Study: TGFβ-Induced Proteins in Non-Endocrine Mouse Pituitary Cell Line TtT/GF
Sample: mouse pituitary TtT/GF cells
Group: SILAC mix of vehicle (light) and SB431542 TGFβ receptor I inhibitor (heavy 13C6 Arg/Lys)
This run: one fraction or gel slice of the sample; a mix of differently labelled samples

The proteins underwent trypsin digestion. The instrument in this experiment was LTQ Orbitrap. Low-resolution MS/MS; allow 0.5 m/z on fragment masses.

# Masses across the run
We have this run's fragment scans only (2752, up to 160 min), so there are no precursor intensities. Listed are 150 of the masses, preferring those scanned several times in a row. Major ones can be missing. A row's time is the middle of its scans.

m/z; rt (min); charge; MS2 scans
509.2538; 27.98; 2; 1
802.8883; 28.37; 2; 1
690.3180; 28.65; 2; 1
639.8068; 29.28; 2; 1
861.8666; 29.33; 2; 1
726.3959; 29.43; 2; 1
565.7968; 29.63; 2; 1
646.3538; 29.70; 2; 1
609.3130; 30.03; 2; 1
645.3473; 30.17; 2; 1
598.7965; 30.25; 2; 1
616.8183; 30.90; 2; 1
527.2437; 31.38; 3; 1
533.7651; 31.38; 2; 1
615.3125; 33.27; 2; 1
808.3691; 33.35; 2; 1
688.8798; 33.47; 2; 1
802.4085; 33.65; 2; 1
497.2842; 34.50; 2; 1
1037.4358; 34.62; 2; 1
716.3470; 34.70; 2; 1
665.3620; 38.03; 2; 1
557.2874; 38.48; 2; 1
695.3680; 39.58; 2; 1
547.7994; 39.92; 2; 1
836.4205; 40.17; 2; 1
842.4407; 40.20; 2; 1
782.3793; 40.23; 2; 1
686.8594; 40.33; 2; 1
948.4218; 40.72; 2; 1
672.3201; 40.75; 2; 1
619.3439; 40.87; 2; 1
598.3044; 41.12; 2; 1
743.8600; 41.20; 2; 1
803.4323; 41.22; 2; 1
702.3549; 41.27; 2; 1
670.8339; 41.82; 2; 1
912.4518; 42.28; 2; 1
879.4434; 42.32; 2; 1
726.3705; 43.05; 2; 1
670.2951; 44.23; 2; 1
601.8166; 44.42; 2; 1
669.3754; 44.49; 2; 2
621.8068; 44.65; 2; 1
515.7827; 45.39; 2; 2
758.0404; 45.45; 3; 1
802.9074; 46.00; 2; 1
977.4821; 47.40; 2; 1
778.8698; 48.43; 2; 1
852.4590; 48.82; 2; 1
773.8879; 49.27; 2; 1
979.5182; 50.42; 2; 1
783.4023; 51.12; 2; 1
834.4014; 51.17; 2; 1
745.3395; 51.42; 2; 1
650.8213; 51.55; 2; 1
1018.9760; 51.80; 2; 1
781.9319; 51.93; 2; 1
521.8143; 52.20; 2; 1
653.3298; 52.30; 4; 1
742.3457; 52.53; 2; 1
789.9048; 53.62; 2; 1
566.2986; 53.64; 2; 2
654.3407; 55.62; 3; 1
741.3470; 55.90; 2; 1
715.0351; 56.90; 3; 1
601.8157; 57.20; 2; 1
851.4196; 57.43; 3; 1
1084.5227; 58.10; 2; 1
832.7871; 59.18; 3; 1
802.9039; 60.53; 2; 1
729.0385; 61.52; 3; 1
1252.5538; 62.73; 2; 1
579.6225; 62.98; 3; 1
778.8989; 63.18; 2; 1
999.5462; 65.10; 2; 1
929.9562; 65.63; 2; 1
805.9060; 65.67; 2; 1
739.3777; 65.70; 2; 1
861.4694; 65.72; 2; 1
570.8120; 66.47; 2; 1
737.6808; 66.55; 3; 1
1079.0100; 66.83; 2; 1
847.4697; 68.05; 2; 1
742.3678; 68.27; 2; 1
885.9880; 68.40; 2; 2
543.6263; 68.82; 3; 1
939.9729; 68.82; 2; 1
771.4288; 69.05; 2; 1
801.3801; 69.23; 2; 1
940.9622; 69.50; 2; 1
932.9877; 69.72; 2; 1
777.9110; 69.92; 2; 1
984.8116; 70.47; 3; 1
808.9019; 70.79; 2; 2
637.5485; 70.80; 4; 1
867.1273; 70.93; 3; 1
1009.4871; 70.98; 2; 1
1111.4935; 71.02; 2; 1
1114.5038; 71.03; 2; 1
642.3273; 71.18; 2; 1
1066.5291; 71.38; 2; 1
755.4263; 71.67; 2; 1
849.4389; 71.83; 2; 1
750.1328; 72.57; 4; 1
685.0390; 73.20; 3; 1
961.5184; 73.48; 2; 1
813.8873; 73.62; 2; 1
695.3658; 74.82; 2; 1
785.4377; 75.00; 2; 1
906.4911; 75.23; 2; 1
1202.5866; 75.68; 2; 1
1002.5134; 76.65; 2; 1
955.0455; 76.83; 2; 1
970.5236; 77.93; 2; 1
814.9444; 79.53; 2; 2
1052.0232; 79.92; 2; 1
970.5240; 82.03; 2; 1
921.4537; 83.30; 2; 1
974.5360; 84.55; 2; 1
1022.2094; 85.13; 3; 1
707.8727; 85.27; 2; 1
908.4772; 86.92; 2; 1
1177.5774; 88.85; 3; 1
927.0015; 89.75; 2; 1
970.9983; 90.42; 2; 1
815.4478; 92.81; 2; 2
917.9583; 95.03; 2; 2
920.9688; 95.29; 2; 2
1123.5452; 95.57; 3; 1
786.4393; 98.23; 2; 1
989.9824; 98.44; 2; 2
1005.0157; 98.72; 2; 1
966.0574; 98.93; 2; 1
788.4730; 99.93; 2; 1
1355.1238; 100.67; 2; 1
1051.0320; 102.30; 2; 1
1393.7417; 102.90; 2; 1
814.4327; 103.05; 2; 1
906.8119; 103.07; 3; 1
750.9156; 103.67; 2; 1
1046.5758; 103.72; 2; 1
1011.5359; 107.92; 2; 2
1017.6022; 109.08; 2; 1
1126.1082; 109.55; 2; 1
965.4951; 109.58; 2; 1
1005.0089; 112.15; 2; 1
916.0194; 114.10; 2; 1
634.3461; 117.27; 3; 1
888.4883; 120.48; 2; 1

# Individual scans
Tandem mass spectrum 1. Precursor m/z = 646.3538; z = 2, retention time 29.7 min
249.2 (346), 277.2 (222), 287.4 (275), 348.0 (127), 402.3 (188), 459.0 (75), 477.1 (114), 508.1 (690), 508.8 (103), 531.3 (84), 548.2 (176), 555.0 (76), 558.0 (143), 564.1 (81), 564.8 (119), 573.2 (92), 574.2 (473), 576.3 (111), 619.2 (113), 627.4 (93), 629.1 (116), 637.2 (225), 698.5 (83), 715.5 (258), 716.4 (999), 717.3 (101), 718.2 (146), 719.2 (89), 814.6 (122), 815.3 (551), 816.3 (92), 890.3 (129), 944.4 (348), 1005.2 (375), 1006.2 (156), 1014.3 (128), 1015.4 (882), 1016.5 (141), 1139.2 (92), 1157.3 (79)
Putative peptide: YLAEVAAGDDK(+6.02)K(+6.02) (prob. 99%)
From: 14-3-3 protein zeta/delta (Ywhaz, P63101)
Fragment annotation: a2 (249.2), b3 (348.0), y3 (402.3), b4-H2O (459.0), b4 (477.1), y10++ (508.1), a5 (548.2), y11++ (564.8), y5 (574.2), b5 (576.3), a6 (619.2), precursor-H2O++ (637.2), y7 (716.4), y7 13C (717.3), b7 (718.2), b7 13C (719.2), y8 (815.3), y8 13C (816.3), b9 (890.3), y9 (944.4), y10 (1015.4), y10 13C (1016.5)

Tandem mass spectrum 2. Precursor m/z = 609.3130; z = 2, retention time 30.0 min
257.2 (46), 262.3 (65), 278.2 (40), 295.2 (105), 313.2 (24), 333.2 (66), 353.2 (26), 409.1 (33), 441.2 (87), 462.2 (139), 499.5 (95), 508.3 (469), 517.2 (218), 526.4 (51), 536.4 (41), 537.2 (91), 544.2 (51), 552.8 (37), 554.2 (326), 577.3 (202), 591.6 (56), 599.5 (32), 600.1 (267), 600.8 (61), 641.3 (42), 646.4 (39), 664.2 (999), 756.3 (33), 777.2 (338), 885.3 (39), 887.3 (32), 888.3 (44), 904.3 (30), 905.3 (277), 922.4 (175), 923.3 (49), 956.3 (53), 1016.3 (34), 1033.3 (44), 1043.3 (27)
Putative peptide: LAQQISDEASR (prob. 99%)
From: Ubiquitin carboxyl-terminal hydrolase 9X (Usp9x, P70398)
Fragment annotation: b3-H2O (295.2), b3 (313.2), y3 (333.2), b4 (441.2), y4 (462.2), y9-H2O++ (508.3), y9++ (517.2), b5-H2O (536.4), b5-NH3 (537.2), y10++ (552.8), b5 (554.2), y5 (577.3), precursor-H2O++ (600.1), b6 (641.3), y6 (664.2), b7 (756.3), y7 (777.2), b8 (885.3), y8-H2O (887.3), y8-NH3 (888.3), y8 (905.3), b9 (956.3), y9-NH3 (1016.3), y9 (1033.3), b10 (1043.3)

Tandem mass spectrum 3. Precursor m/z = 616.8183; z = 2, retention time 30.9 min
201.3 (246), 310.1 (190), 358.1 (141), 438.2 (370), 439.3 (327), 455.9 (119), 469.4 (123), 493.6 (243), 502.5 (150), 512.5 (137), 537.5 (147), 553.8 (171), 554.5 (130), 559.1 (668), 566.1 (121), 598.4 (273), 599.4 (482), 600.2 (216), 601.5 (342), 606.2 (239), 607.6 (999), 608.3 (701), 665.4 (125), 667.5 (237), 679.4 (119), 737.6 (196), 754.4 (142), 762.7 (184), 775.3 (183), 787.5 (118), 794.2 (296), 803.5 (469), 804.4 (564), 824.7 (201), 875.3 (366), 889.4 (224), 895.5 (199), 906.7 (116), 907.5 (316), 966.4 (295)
Putative peptide: DLEAHIDTANK(+6.02) (prob. 99%)
From: Myosin-9 (Myh9, Q8VDD5)
Fragment annotation: b3 (358.1), y8++ (438.2), y10++ (559.1), b5 (566.1), precursor-H2O++ (607.6), y6 (667.5), b6 (679.4), b7 (794.2), y7 (804.4), y8 (875.3), b8 (895.5), b9 (966.4)

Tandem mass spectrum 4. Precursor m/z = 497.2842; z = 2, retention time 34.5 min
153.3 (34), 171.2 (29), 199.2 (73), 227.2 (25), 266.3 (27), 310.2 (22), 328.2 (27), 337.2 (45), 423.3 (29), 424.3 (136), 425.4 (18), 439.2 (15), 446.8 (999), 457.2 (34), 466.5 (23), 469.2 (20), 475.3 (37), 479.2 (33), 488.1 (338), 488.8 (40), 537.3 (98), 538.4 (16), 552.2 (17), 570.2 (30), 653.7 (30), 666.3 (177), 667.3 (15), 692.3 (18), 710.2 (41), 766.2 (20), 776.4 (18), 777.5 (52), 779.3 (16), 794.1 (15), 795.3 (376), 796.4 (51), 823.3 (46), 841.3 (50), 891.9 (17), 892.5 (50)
Putative peptide: TPEELSAIK(+6.02) (prob. 99%)
From: Annexin A5 (Anxa5, P48036)
Fragment annotation: y1 (153.3), a2 (171.2), b2 (199.2), y2 (266.3), b3-H2O (310.2), b3 (328.2), y3 (337.2), y4 (424.3), y4 13C (425.4), b4-H2O (439.2), y8++ (446.8), b4 (457.2), precursor-H2O++ (488.1), y5 (537.3), y5 13C (538.4), b5-H2O (552.2), b5 (570.2), y6 (666.3), y6 13C (667.3), b7-H2O (710.2), y7-H2O (777.5), y7 (795.3), y7 13C (796.4), b8-H2O (823.3), b8 (841.3), y8 (892.5)

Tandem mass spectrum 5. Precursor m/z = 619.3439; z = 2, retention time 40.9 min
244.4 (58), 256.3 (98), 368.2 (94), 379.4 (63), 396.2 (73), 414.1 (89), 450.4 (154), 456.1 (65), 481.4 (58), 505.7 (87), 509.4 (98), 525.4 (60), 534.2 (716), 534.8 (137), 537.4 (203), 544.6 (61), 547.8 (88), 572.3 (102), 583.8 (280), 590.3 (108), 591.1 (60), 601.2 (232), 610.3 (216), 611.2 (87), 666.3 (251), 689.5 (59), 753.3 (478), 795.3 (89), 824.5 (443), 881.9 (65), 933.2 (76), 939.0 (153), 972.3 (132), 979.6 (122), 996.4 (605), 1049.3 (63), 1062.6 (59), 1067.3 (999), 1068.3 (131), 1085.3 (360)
Putative peptide: AVAGDASESALLK(+6.02) (prob. 99%)
From: Sodium/potassium-transporting ATPase subunit alpha-1 (Atp1a1, Q8VDN2)
Fragment annotation: y7-H2O++ (368.2), y3 (379.4), b5-H2O (396.2), b5 (414.1), y4 (450.4), y11-H2O++ (525.4), y11++ (534.2), y5 (537.4), b7 (572.3), y12++ (583.8), precursor-H2O++ (610.3), y6 (666.3), y7 (753.3), y8 (824.5), b11 (972.3), y10-NH3 (979.6), y10 (996.4), y11-H2O (1049.3), y11 (1067.3), y11 13C (1068.3), b12 (1085.3)

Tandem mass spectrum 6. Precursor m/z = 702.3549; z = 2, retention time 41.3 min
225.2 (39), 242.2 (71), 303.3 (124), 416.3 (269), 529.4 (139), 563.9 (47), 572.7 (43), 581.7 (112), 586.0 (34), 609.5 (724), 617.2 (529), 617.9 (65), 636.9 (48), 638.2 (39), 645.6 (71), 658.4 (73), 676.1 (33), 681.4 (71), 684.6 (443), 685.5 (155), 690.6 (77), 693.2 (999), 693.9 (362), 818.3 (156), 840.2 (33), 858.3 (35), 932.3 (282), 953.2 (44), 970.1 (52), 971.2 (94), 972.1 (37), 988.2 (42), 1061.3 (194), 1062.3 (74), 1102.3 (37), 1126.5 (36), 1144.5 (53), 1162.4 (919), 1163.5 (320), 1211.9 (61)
Putative peptide: LQTENC(+57.02)ELLQR (prob. 99%)
From: General vesicular transport factor p115 (Uso1, Q9Z1Z0)
Fragment annotation: b2-NH3 (225.2), b2 (242.2), y2 (303.3), y3 (416.3), y4 (529.4), y9++ (581.7), y10-H2O++ (636.9), y5 (658.4), precursor-H2O++ (693.2), y6 (818.3), b7-NH3 (858.3), y7 (932.3), b8-NH3 (971.2), b8-NH3 13C (972.1), y8 (1061.3), y8 13C (1062.3), y9-H2O (1144.5), y9 (1162.4), y9 13C (1163.5)

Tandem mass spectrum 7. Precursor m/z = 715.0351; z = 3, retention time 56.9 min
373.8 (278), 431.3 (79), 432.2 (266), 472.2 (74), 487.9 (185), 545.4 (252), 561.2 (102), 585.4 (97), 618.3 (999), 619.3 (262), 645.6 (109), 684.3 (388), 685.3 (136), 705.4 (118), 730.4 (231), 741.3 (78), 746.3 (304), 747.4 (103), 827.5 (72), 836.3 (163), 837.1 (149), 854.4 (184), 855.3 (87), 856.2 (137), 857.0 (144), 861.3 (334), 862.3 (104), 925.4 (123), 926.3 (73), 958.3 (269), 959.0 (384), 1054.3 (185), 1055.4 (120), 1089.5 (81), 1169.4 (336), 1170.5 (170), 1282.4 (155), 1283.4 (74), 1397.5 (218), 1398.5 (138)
Putative peptide: ARPFPDGLAEDIDKGEVSAR (prob. 99%)
From: Elongation factor 2 (Eef2, P58252)
Fragment annotation: y7++ (373.8), y8++ (431.3), y4 (432.2), b4 (472.2), y9++ (487.9), y10++ (545.4), y5 (561.2), b11++ (585.4), y6 (618.3), y6 13C (619.3), y12++ (645.6), b6 (684.3), b6 13C (685.3), y14++ (730.4), b7 (741.3), y7 (746.3), y7 13C (747.4), y16-H2O++ (827.5), y16++ or b8-H2O (836.3), b8 (854.4), b8 13C (855.3), b16++ (856.2), y8 (861.3), y8 13C (862.3), b9 (925.4), b9 13C (926.3), y18++ (958.3), b10 (1054.3), b10 13C (1055.4), y10 (1089.5), b11 (1169.4), b11 13C (1170.5), b13 (1397.5), b13 13C (1398.5)

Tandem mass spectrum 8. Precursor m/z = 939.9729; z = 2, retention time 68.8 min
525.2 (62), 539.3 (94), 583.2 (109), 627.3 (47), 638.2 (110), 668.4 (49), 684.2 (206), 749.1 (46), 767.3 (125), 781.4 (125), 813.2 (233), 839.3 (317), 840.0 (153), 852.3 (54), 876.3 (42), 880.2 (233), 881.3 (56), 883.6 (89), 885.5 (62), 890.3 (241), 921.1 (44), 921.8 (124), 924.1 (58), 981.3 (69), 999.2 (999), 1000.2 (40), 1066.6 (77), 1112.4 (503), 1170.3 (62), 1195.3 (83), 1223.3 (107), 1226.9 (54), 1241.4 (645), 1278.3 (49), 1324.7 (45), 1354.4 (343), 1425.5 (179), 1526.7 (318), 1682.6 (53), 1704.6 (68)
Putative peptide: VPGVTAIELGEETC(+57.02)TFR (prob. 99%)
From: RNA-binding protein FXR2 (Fxr2, Q9WVR4)
Fragment annotation: b6 (525.2), y4 (583.2), b7 (638.2), y5 (684.2), b8 (767.3), y6 (813.2), a9 (852.3), b9 (880.2), b9 13C (881.3), y16++ (890.3), y7-H2O (924.1), y8-H2O (981.3), y8 (999.2), y8 13C (1000.2), b11 (1066.6), y9 (1112.4), b12 (1195.3), y10-H2O (1223.3), y10 (1241.4), y11 (1354.4), y12 (1425.5), y13 (1526.7), y15 (1682.6), b16 (1704.6)

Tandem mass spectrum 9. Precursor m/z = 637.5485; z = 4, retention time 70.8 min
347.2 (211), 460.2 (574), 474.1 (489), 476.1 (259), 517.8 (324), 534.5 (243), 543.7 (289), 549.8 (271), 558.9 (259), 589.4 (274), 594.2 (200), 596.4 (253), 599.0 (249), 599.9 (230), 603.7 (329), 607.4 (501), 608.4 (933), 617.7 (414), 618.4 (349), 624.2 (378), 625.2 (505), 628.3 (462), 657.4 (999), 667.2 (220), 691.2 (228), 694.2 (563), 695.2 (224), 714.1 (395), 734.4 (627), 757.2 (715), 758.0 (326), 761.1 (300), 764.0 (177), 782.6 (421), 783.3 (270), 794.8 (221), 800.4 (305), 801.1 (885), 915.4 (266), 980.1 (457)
Putative peptide: KEPGAYDWSSIVQHAC(+57.02)ELEGDR (prob. 99%)
From: Indolethylamine N-methyltransferase (Inmt, P40936)
Fragment annotation: y3 (347.2), b8++ (474.1), y4 (476.1), b9++ (517.8), y14+++ (534.5), y9++ (543.7), y5 (589.4), y15+++ (596.4), b11++ (617.7), y11++ (657.4), b12++ (667.2), y12++ (714.1), y13++ (757.2), y14++ (801.1), b16++ (915.4), b17++ (980.1)

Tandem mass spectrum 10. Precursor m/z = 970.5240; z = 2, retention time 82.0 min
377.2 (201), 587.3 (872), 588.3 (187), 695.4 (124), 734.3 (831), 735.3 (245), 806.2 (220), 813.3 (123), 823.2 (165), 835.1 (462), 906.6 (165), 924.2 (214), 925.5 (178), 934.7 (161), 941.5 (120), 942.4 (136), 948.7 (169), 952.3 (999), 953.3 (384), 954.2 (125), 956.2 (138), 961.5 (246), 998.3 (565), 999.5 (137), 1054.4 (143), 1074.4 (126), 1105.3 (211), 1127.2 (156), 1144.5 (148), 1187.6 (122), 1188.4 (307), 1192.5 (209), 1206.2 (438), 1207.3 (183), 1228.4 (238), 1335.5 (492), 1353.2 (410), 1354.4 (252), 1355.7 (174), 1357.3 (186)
Putative peptide: VLALSVETEYTFPLTEK (prob. 99%)
From: Large ribosomal subunit protein uL10 (Rplp0, P14869)
Fragment annotation: y5 (587.3), y5 13C (588.3), y6 (734.3), y6 13C (735.3), b8 (813.3), y7 (835.1), b9-H2O (924.2), b9 (942.4), precursor-H2O++ (961.5), y8 (998.3), b10 (1105.3), y9 (1127.2), b11-H2O (1188.4), b11 (1206.2), b11 13C (1207.3), y10 (1228.4), b12-H2O (1335.5), b12 (1353.2), y11 (1357.3)

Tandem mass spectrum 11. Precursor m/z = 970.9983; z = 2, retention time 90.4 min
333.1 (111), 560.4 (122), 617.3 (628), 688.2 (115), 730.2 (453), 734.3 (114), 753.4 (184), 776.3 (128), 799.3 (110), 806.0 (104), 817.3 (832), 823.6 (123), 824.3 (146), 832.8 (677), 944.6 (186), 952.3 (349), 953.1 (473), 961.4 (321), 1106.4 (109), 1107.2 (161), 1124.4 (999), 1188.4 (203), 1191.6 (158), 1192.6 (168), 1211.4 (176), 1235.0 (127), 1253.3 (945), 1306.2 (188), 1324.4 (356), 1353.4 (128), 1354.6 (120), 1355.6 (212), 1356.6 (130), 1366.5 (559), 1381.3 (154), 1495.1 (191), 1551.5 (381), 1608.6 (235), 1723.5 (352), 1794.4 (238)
Putative peptide: IYLGQLEC(+57.02)FSLGNLDAK (prob. 99%)
From: GDP-mannose 4,6 dehydratase (Gmds, Q8K0C9)
Fragment annotation: y3 (333.1), y6 (617.3), b6 (688.2), y7 (730.2), y14++ (776.3), b7-H2O or y8-H2O (799.3), y8 or b7 (817.3), y15++ (832.8), b9-H2O or y10-H2O (1106.4), b9-NH3 or y10-NH3 (1107.2), y10 (1124.4), b10 (1211.4), y11 (1253.3), b11 (1324.4), y12 (1366.5), y14 (1551.5), b14 (1608.6)

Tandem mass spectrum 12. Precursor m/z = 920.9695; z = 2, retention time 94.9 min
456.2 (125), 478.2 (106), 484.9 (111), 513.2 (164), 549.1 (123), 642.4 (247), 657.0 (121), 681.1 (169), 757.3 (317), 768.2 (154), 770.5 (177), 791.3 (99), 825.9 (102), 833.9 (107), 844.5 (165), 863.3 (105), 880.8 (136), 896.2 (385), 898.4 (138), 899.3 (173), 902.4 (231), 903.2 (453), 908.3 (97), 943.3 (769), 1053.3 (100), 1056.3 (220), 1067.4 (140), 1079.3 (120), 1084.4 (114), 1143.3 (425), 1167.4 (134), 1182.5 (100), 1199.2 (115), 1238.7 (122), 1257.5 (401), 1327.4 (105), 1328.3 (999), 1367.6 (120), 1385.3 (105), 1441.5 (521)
Putative peptide: TGQLIANSIWDSVMGDK(+6.02) (prob. 99%)
From: Protein prune homolog 2 (Prune2, Q52KR3)
Fragment annotation: y4 (456.2), b5 (513.2), y6 (642.4), b7-NH3 (681.1), y7 (757.3), b8-NH3 (768.2), b9 (898.4), y8 (943.3), y9 (1056.3), b10-NH3 (1067.4), b10 (1084.4), y10 (1143.3), b11-NH3 (1182.5), y11 (1257.5), y12 (1328.3), b13-H2O (1367.6), y13 (1441.5)

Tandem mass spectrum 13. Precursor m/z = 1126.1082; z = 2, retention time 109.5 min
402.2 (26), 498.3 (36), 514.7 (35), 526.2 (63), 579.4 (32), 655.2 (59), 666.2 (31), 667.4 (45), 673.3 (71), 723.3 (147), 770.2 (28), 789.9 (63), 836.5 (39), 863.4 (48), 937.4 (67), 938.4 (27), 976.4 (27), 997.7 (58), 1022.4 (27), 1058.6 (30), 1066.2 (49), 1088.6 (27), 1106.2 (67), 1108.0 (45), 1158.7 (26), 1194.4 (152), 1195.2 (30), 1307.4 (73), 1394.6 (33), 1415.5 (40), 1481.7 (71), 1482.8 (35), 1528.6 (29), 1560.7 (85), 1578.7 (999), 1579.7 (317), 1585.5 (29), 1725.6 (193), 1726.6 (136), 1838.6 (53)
Putative peptide: LGELLFPSSLAGETLGSFSGLR (prob. 99%)
From: Nuclear pore complex protein Nup214 (Nup214, Q80U93)
Fragment annotation: a5 (498.3), b5 (526.2), y5 (579.4), b6-H2O (655.2), y6 (666.2), b6 (673.3), y7 (723.3), b7 (770.2), y16++ (789.9), y8 (836.5), y17++ (863.4), y9 (937.4), y9 13C (938.4), y19++ (976.4), y12 (1194.4), y12 13C (1195.2), y13 (1307.4), y14 (1394.6), b14 (1415.5), y15 (1481.7), y15 13C (1482.8), b15 (1528.6), y16-H2O (1560.7), y16 (1578.7), y16 13C (1579.7), y17 (1725.6), y17 13C (1726.6)

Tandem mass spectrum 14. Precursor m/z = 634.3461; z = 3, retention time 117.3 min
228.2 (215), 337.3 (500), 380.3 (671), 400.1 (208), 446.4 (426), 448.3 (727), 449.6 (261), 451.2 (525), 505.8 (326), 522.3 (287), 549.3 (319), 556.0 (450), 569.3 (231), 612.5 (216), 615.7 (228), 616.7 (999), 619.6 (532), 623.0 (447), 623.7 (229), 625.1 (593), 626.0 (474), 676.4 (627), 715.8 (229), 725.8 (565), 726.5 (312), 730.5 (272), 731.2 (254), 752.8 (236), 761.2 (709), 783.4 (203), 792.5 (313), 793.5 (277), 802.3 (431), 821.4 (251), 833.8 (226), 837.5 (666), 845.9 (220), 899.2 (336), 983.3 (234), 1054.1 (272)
Putative peptide: NLATAYDNFVELVANLK(+6.02) (prob. 99%)
From: Programmed cell death 6-interacting protein (Pdcd6ip, Q9WU78)
Fragment annotation: b2 (228.2), y3 (380.3), b4 (400.1), y8++ (446.4), y4 (451.2), b9++ (505.8), b11++ (619.6), b12++ (676.4), y12++ (715.8), b13++ (725.8), b7-H2O (731.2), b14++ (761.2), y7 (792.5), y14++ (802.3), y15++ (837.5)

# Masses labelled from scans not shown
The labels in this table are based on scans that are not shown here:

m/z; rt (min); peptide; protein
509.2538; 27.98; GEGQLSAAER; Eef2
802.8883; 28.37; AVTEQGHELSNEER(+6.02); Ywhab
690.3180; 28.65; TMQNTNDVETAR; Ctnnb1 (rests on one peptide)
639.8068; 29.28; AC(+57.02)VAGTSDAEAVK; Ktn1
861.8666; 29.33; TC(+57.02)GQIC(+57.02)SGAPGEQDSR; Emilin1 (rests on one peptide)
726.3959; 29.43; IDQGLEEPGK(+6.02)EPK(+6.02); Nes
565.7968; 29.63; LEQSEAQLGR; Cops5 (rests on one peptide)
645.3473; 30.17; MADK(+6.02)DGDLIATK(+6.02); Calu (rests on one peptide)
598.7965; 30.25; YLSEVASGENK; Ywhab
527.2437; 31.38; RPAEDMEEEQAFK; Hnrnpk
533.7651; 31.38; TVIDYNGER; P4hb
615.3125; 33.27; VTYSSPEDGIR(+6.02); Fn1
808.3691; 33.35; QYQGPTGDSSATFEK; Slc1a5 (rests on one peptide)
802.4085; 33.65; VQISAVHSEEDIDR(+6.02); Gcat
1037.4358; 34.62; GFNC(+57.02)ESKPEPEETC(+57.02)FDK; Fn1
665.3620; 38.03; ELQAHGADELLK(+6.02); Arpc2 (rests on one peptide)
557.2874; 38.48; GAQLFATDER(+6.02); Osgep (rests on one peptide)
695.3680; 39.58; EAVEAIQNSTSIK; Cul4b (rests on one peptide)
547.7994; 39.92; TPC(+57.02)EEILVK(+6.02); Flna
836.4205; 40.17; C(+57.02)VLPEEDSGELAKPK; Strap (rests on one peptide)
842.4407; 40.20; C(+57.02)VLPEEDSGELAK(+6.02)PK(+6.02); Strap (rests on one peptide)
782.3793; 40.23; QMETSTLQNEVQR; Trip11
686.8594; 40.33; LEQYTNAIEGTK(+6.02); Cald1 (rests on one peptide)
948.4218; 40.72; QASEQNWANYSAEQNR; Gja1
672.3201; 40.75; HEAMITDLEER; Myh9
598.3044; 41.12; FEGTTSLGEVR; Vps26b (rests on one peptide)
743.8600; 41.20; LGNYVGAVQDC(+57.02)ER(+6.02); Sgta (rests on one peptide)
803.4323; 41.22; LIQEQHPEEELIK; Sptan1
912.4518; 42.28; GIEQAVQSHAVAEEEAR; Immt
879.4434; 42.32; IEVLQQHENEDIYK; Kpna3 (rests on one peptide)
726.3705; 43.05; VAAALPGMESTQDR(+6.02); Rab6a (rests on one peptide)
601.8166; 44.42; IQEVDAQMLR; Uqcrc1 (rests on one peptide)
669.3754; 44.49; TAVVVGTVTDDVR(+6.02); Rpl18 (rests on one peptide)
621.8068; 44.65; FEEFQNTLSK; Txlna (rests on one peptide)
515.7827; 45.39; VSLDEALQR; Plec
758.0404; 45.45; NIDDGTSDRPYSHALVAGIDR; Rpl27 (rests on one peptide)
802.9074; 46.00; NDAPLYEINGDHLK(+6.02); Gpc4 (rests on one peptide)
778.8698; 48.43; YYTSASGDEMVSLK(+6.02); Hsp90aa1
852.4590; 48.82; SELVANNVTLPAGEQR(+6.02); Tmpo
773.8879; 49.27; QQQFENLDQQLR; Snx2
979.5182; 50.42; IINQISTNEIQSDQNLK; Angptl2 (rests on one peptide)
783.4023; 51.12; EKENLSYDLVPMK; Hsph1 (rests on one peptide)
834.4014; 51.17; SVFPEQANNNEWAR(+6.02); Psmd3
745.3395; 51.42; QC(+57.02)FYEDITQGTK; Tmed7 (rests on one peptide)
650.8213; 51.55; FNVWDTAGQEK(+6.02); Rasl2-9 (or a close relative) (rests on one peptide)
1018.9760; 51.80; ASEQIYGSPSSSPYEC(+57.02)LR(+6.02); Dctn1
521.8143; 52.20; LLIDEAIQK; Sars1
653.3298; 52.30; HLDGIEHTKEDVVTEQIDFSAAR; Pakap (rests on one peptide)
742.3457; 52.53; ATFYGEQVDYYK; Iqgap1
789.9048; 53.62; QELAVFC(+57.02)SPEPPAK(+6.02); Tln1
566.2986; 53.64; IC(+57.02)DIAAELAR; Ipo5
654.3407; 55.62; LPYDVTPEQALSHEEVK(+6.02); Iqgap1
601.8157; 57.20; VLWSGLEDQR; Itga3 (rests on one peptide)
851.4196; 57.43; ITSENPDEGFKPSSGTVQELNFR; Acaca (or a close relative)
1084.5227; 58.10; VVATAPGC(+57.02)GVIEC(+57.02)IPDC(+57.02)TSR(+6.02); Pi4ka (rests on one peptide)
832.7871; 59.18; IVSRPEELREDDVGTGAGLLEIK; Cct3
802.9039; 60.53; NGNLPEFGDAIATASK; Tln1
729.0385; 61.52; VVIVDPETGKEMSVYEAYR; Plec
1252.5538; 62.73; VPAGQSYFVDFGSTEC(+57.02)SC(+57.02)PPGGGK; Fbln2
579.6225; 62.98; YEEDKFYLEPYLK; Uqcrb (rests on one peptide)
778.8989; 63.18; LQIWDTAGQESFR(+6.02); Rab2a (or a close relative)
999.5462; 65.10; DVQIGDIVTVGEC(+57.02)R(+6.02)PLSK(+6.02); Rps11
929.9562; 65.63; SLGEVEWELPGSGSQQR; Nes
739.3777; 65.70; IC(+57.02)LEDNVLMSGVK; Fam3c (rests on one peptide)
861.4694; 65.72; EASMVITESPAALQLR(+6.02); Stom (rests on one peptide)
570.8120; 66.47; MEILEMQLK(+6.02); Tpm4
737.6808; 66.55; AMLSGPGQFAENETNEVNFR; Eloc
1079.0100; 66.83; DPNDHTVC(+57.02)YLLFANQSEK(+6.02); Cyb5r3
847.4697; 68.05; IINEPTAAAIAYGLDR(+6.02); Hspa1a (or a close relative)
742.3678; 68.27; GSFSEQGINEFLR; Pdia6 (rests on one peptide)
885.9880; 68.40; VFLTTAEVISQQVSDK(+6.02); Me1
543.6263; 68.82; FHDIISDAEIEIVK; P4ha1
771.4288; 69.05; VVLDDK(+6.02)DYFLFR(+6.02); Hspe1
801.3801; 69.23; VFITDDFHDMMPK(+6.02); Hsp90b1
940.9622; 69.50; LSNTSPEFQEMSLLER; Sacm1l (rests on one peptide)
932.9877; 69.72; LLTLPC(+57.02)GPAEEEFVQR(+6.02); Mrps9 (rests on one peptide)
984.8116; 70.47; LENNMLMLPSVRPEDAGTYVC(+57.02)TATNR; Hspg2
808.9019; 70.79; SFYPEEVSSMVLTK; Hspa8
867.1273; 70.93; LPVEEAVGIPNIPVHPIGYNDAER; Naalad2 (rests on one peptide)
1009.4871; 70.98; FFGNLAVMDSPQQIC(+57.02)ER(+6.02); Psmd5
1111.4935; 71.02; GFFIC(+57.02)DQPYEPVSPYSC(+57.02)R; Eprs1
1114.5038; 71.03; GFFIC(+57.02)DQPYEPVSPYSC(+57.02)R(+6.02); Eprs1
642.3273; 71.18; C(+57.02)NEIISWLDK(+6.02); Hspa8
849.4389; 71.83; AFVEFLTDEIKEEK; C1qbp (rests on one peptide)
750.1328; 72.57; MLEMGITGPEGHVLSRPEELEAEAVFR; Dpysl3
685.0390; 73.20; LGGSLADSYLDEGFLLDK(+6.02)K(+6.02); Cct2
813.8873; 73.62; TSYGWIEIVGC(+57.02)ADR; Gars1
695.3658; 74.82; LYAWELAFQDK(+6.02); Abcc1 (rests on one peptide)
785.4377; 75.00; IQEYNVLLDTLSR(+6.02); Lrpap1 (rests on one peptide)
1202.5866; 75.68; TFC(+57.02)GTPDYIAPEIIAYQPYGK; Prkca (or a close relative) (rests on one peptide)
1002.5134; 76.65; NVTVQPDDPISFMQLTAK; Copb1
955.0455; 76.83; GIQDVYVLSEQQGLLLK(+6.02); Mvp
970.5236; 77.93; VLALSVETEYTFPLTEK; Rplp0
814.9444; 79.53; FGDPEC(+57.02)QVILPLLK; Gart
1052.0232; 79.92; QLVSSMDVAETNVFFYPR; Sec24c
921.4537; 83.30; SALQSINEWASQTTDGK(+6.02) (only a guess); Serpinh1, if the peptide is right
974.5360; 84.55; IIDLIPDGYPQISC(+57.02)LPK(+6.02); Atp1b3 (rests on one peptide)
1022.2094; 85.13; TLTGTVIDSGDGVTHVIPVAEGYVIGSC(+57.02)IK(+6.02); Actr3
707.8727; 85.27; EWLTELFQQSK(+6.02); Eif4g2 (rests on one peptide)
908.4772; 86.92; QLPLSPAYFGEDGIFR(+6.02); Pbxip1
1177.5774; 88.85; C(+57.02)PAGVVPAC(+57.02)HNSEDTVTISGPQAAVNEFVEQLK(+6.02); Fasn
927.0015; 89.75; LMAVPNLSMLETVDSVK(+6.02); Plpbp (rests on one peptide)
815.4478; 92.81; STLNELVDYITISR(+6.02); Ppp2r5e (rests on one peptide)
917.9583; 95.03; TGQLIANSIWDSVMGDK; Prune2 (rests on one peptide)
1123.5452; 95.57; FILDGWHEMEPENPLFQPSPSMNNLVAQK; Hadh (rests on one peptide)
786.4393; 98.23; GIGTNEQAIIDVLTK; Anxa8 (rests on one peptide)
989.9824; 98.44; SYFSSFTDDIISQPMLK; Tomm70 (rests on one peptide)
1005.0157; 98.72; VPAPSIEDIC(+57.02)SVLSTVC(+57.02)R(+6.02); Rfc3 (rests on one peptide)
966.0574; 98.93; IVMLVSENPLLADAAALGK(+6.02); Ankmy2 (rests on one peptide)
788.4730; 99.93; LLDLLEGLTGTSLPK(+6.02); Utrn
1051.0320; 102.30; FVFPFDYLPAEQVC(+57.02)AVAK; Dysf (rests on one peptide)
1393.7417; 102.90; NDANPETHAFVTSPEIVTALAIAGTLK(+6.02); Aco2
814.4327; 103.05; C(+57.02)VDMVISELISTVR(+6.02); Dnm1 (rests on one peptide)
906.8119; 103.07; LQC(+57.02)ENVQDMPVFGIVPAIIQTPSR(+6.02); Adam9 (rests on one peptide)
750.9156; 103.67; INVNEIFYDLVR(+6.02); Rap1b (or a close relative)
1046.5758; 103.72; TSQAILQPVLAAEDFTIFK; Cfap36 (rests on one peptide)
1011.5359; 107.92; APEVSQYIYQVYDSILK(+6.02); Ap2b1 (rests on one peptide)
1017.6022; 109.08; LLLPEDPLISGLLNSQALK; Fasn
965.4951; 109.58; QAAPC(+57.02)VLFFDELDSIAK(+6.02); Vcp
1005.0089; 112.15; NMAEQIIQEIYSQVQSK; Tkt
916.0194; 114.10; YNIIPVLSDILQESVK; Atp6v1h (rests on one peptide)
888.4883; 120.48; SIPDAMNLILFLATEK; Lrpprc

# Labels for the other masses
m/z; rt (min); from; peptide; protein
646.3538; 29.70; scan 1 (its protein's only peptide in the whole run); YLAEVAAGDDK(+6.02)K(+6.02); Ywhaz (rests on one peptide)
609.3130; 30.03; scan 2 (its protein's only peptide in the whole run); LAQQISDEASR; Usp9x (rests on one peptide)
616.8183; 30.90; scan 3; DLEAHIDTANK(+6.02); Myh9
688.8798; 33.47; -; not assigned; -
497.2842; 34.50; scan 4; TPEELSAIK(+6.02); Anxa5
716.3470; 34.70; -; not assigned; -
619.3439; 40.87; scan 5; AVAGDASESALLK(+6.02); Atp1a1
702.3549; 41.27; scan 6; LQTENC(+57.02)ELLQR; Uso1
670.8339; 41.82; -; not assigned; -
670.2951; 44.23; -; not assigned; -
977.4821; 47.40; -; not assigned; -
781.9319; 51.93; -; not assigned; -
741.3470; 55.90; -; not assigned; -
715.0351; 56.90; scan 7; ARPFPDGLAEDIDKGEVSAR; Eef2
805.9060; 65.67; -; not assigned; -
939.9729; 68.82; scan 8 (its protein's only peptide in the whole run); VPGVTAIELGEETC(+57.02)TFR; Fxr2 (rests on one peptide)
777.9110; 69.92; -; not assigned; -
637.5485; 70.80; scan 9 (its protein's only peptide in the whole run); KEPGAYDWSSIVQHAC(+57.02)ELEGDR; Inmt (rests on one peptide)
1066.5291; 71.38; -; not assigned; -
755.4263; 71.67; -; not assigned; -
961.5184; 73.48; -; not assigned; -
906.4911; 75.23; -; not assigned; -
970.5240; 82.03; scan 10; VLALSVETEYTFPLTEK; Rplp0
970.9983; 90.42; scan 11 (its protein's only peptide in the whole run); IYLGQLEC(+57.02)FSLGNLDAK; Gmds (rests on one peptide)
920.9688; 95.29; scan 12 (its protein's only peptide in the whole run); TGQLIANSIWDSVMGDK(+6.02); Prune2 (rests on one peptide)
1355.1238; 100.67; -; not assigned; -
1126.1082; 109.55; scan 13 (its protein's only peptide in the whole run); LGELLFPSSLAGETLGSFSGLR; Nup214 (rests on one peptide)
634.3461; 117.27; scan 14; NLATAYDNFVELVANLK(+6.02); Pdcd6ip

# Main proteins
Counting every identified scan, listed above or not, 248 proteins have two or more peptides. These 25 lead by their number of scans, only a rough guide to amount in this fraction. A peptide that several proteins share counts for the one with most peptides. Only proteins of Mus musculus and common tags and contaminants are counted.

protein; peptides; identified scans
Vimentin (Vim, P20152); 9; 98
Actin, cytoplasmic 2 (Actg1, P63260) (or a close relative); 2; 50
Pyruvate kinase PKM (Pkm, P52480); 5; 43
Fructose-bisphosphate aldolase A (Aldoa, P05064); 3; 34
Myosin-9 (Myh9, Q8VDD5); 11; 33
Plectin (Plec, Q9QXS1); 19; 32
Annexin A2 (Anxa2, P07356); 5; 24
Chloride intracellular channel protein 1 (Clic1, Q9Z1Q5); 2; 21
AHNAK nucleoprotein (Ahnak, E9Q616); 10; 20
Stress-70 protein, mitochondrial (Hspa9, P38647); 7; 17
Spectrin beta chain, non-erythrocytic 1 (Sptbn1, Q62261); 11; 15
Filamin-A (Flna, Q8BTM8); 10; 14
Ras GTPase-activating-like protein IQGAP1 (Iqgap1, Q9JKF1); 6; 14
Heat shock cognate 71 kDa protein (Hspa8, P63017); 4; 13
Talin-1 (Tln1, P26039); 8; 11
Fibulin-2 (Fbln2, P37889); 6; 11
Nestin (Nes, Q6P5H2); 6; 11
Alpha-actinin-4 (Actn4, P57780); 5; 11
Heterogeneous nuclear ribonucleoprotein H (Hnrnph1, O35737); 4; 11
Fibronectin (Fn1, P11276); 7; 10
Transitional endoplasmic reticulum ATPase (Vcp, Q01853); 6; 10
Importin-5 (Ipo5, Q8BKC5); 5; 10
Fatty acid synthase (Fasn, P19096); 5; 10
Basement membrane-specific heparan sulfate proteoglycan core protein (Hspg2, Q05793); 5; 10
Spectrin alpha chain, non-erythrocytic 1 (Sptan1, P16546); 5; 10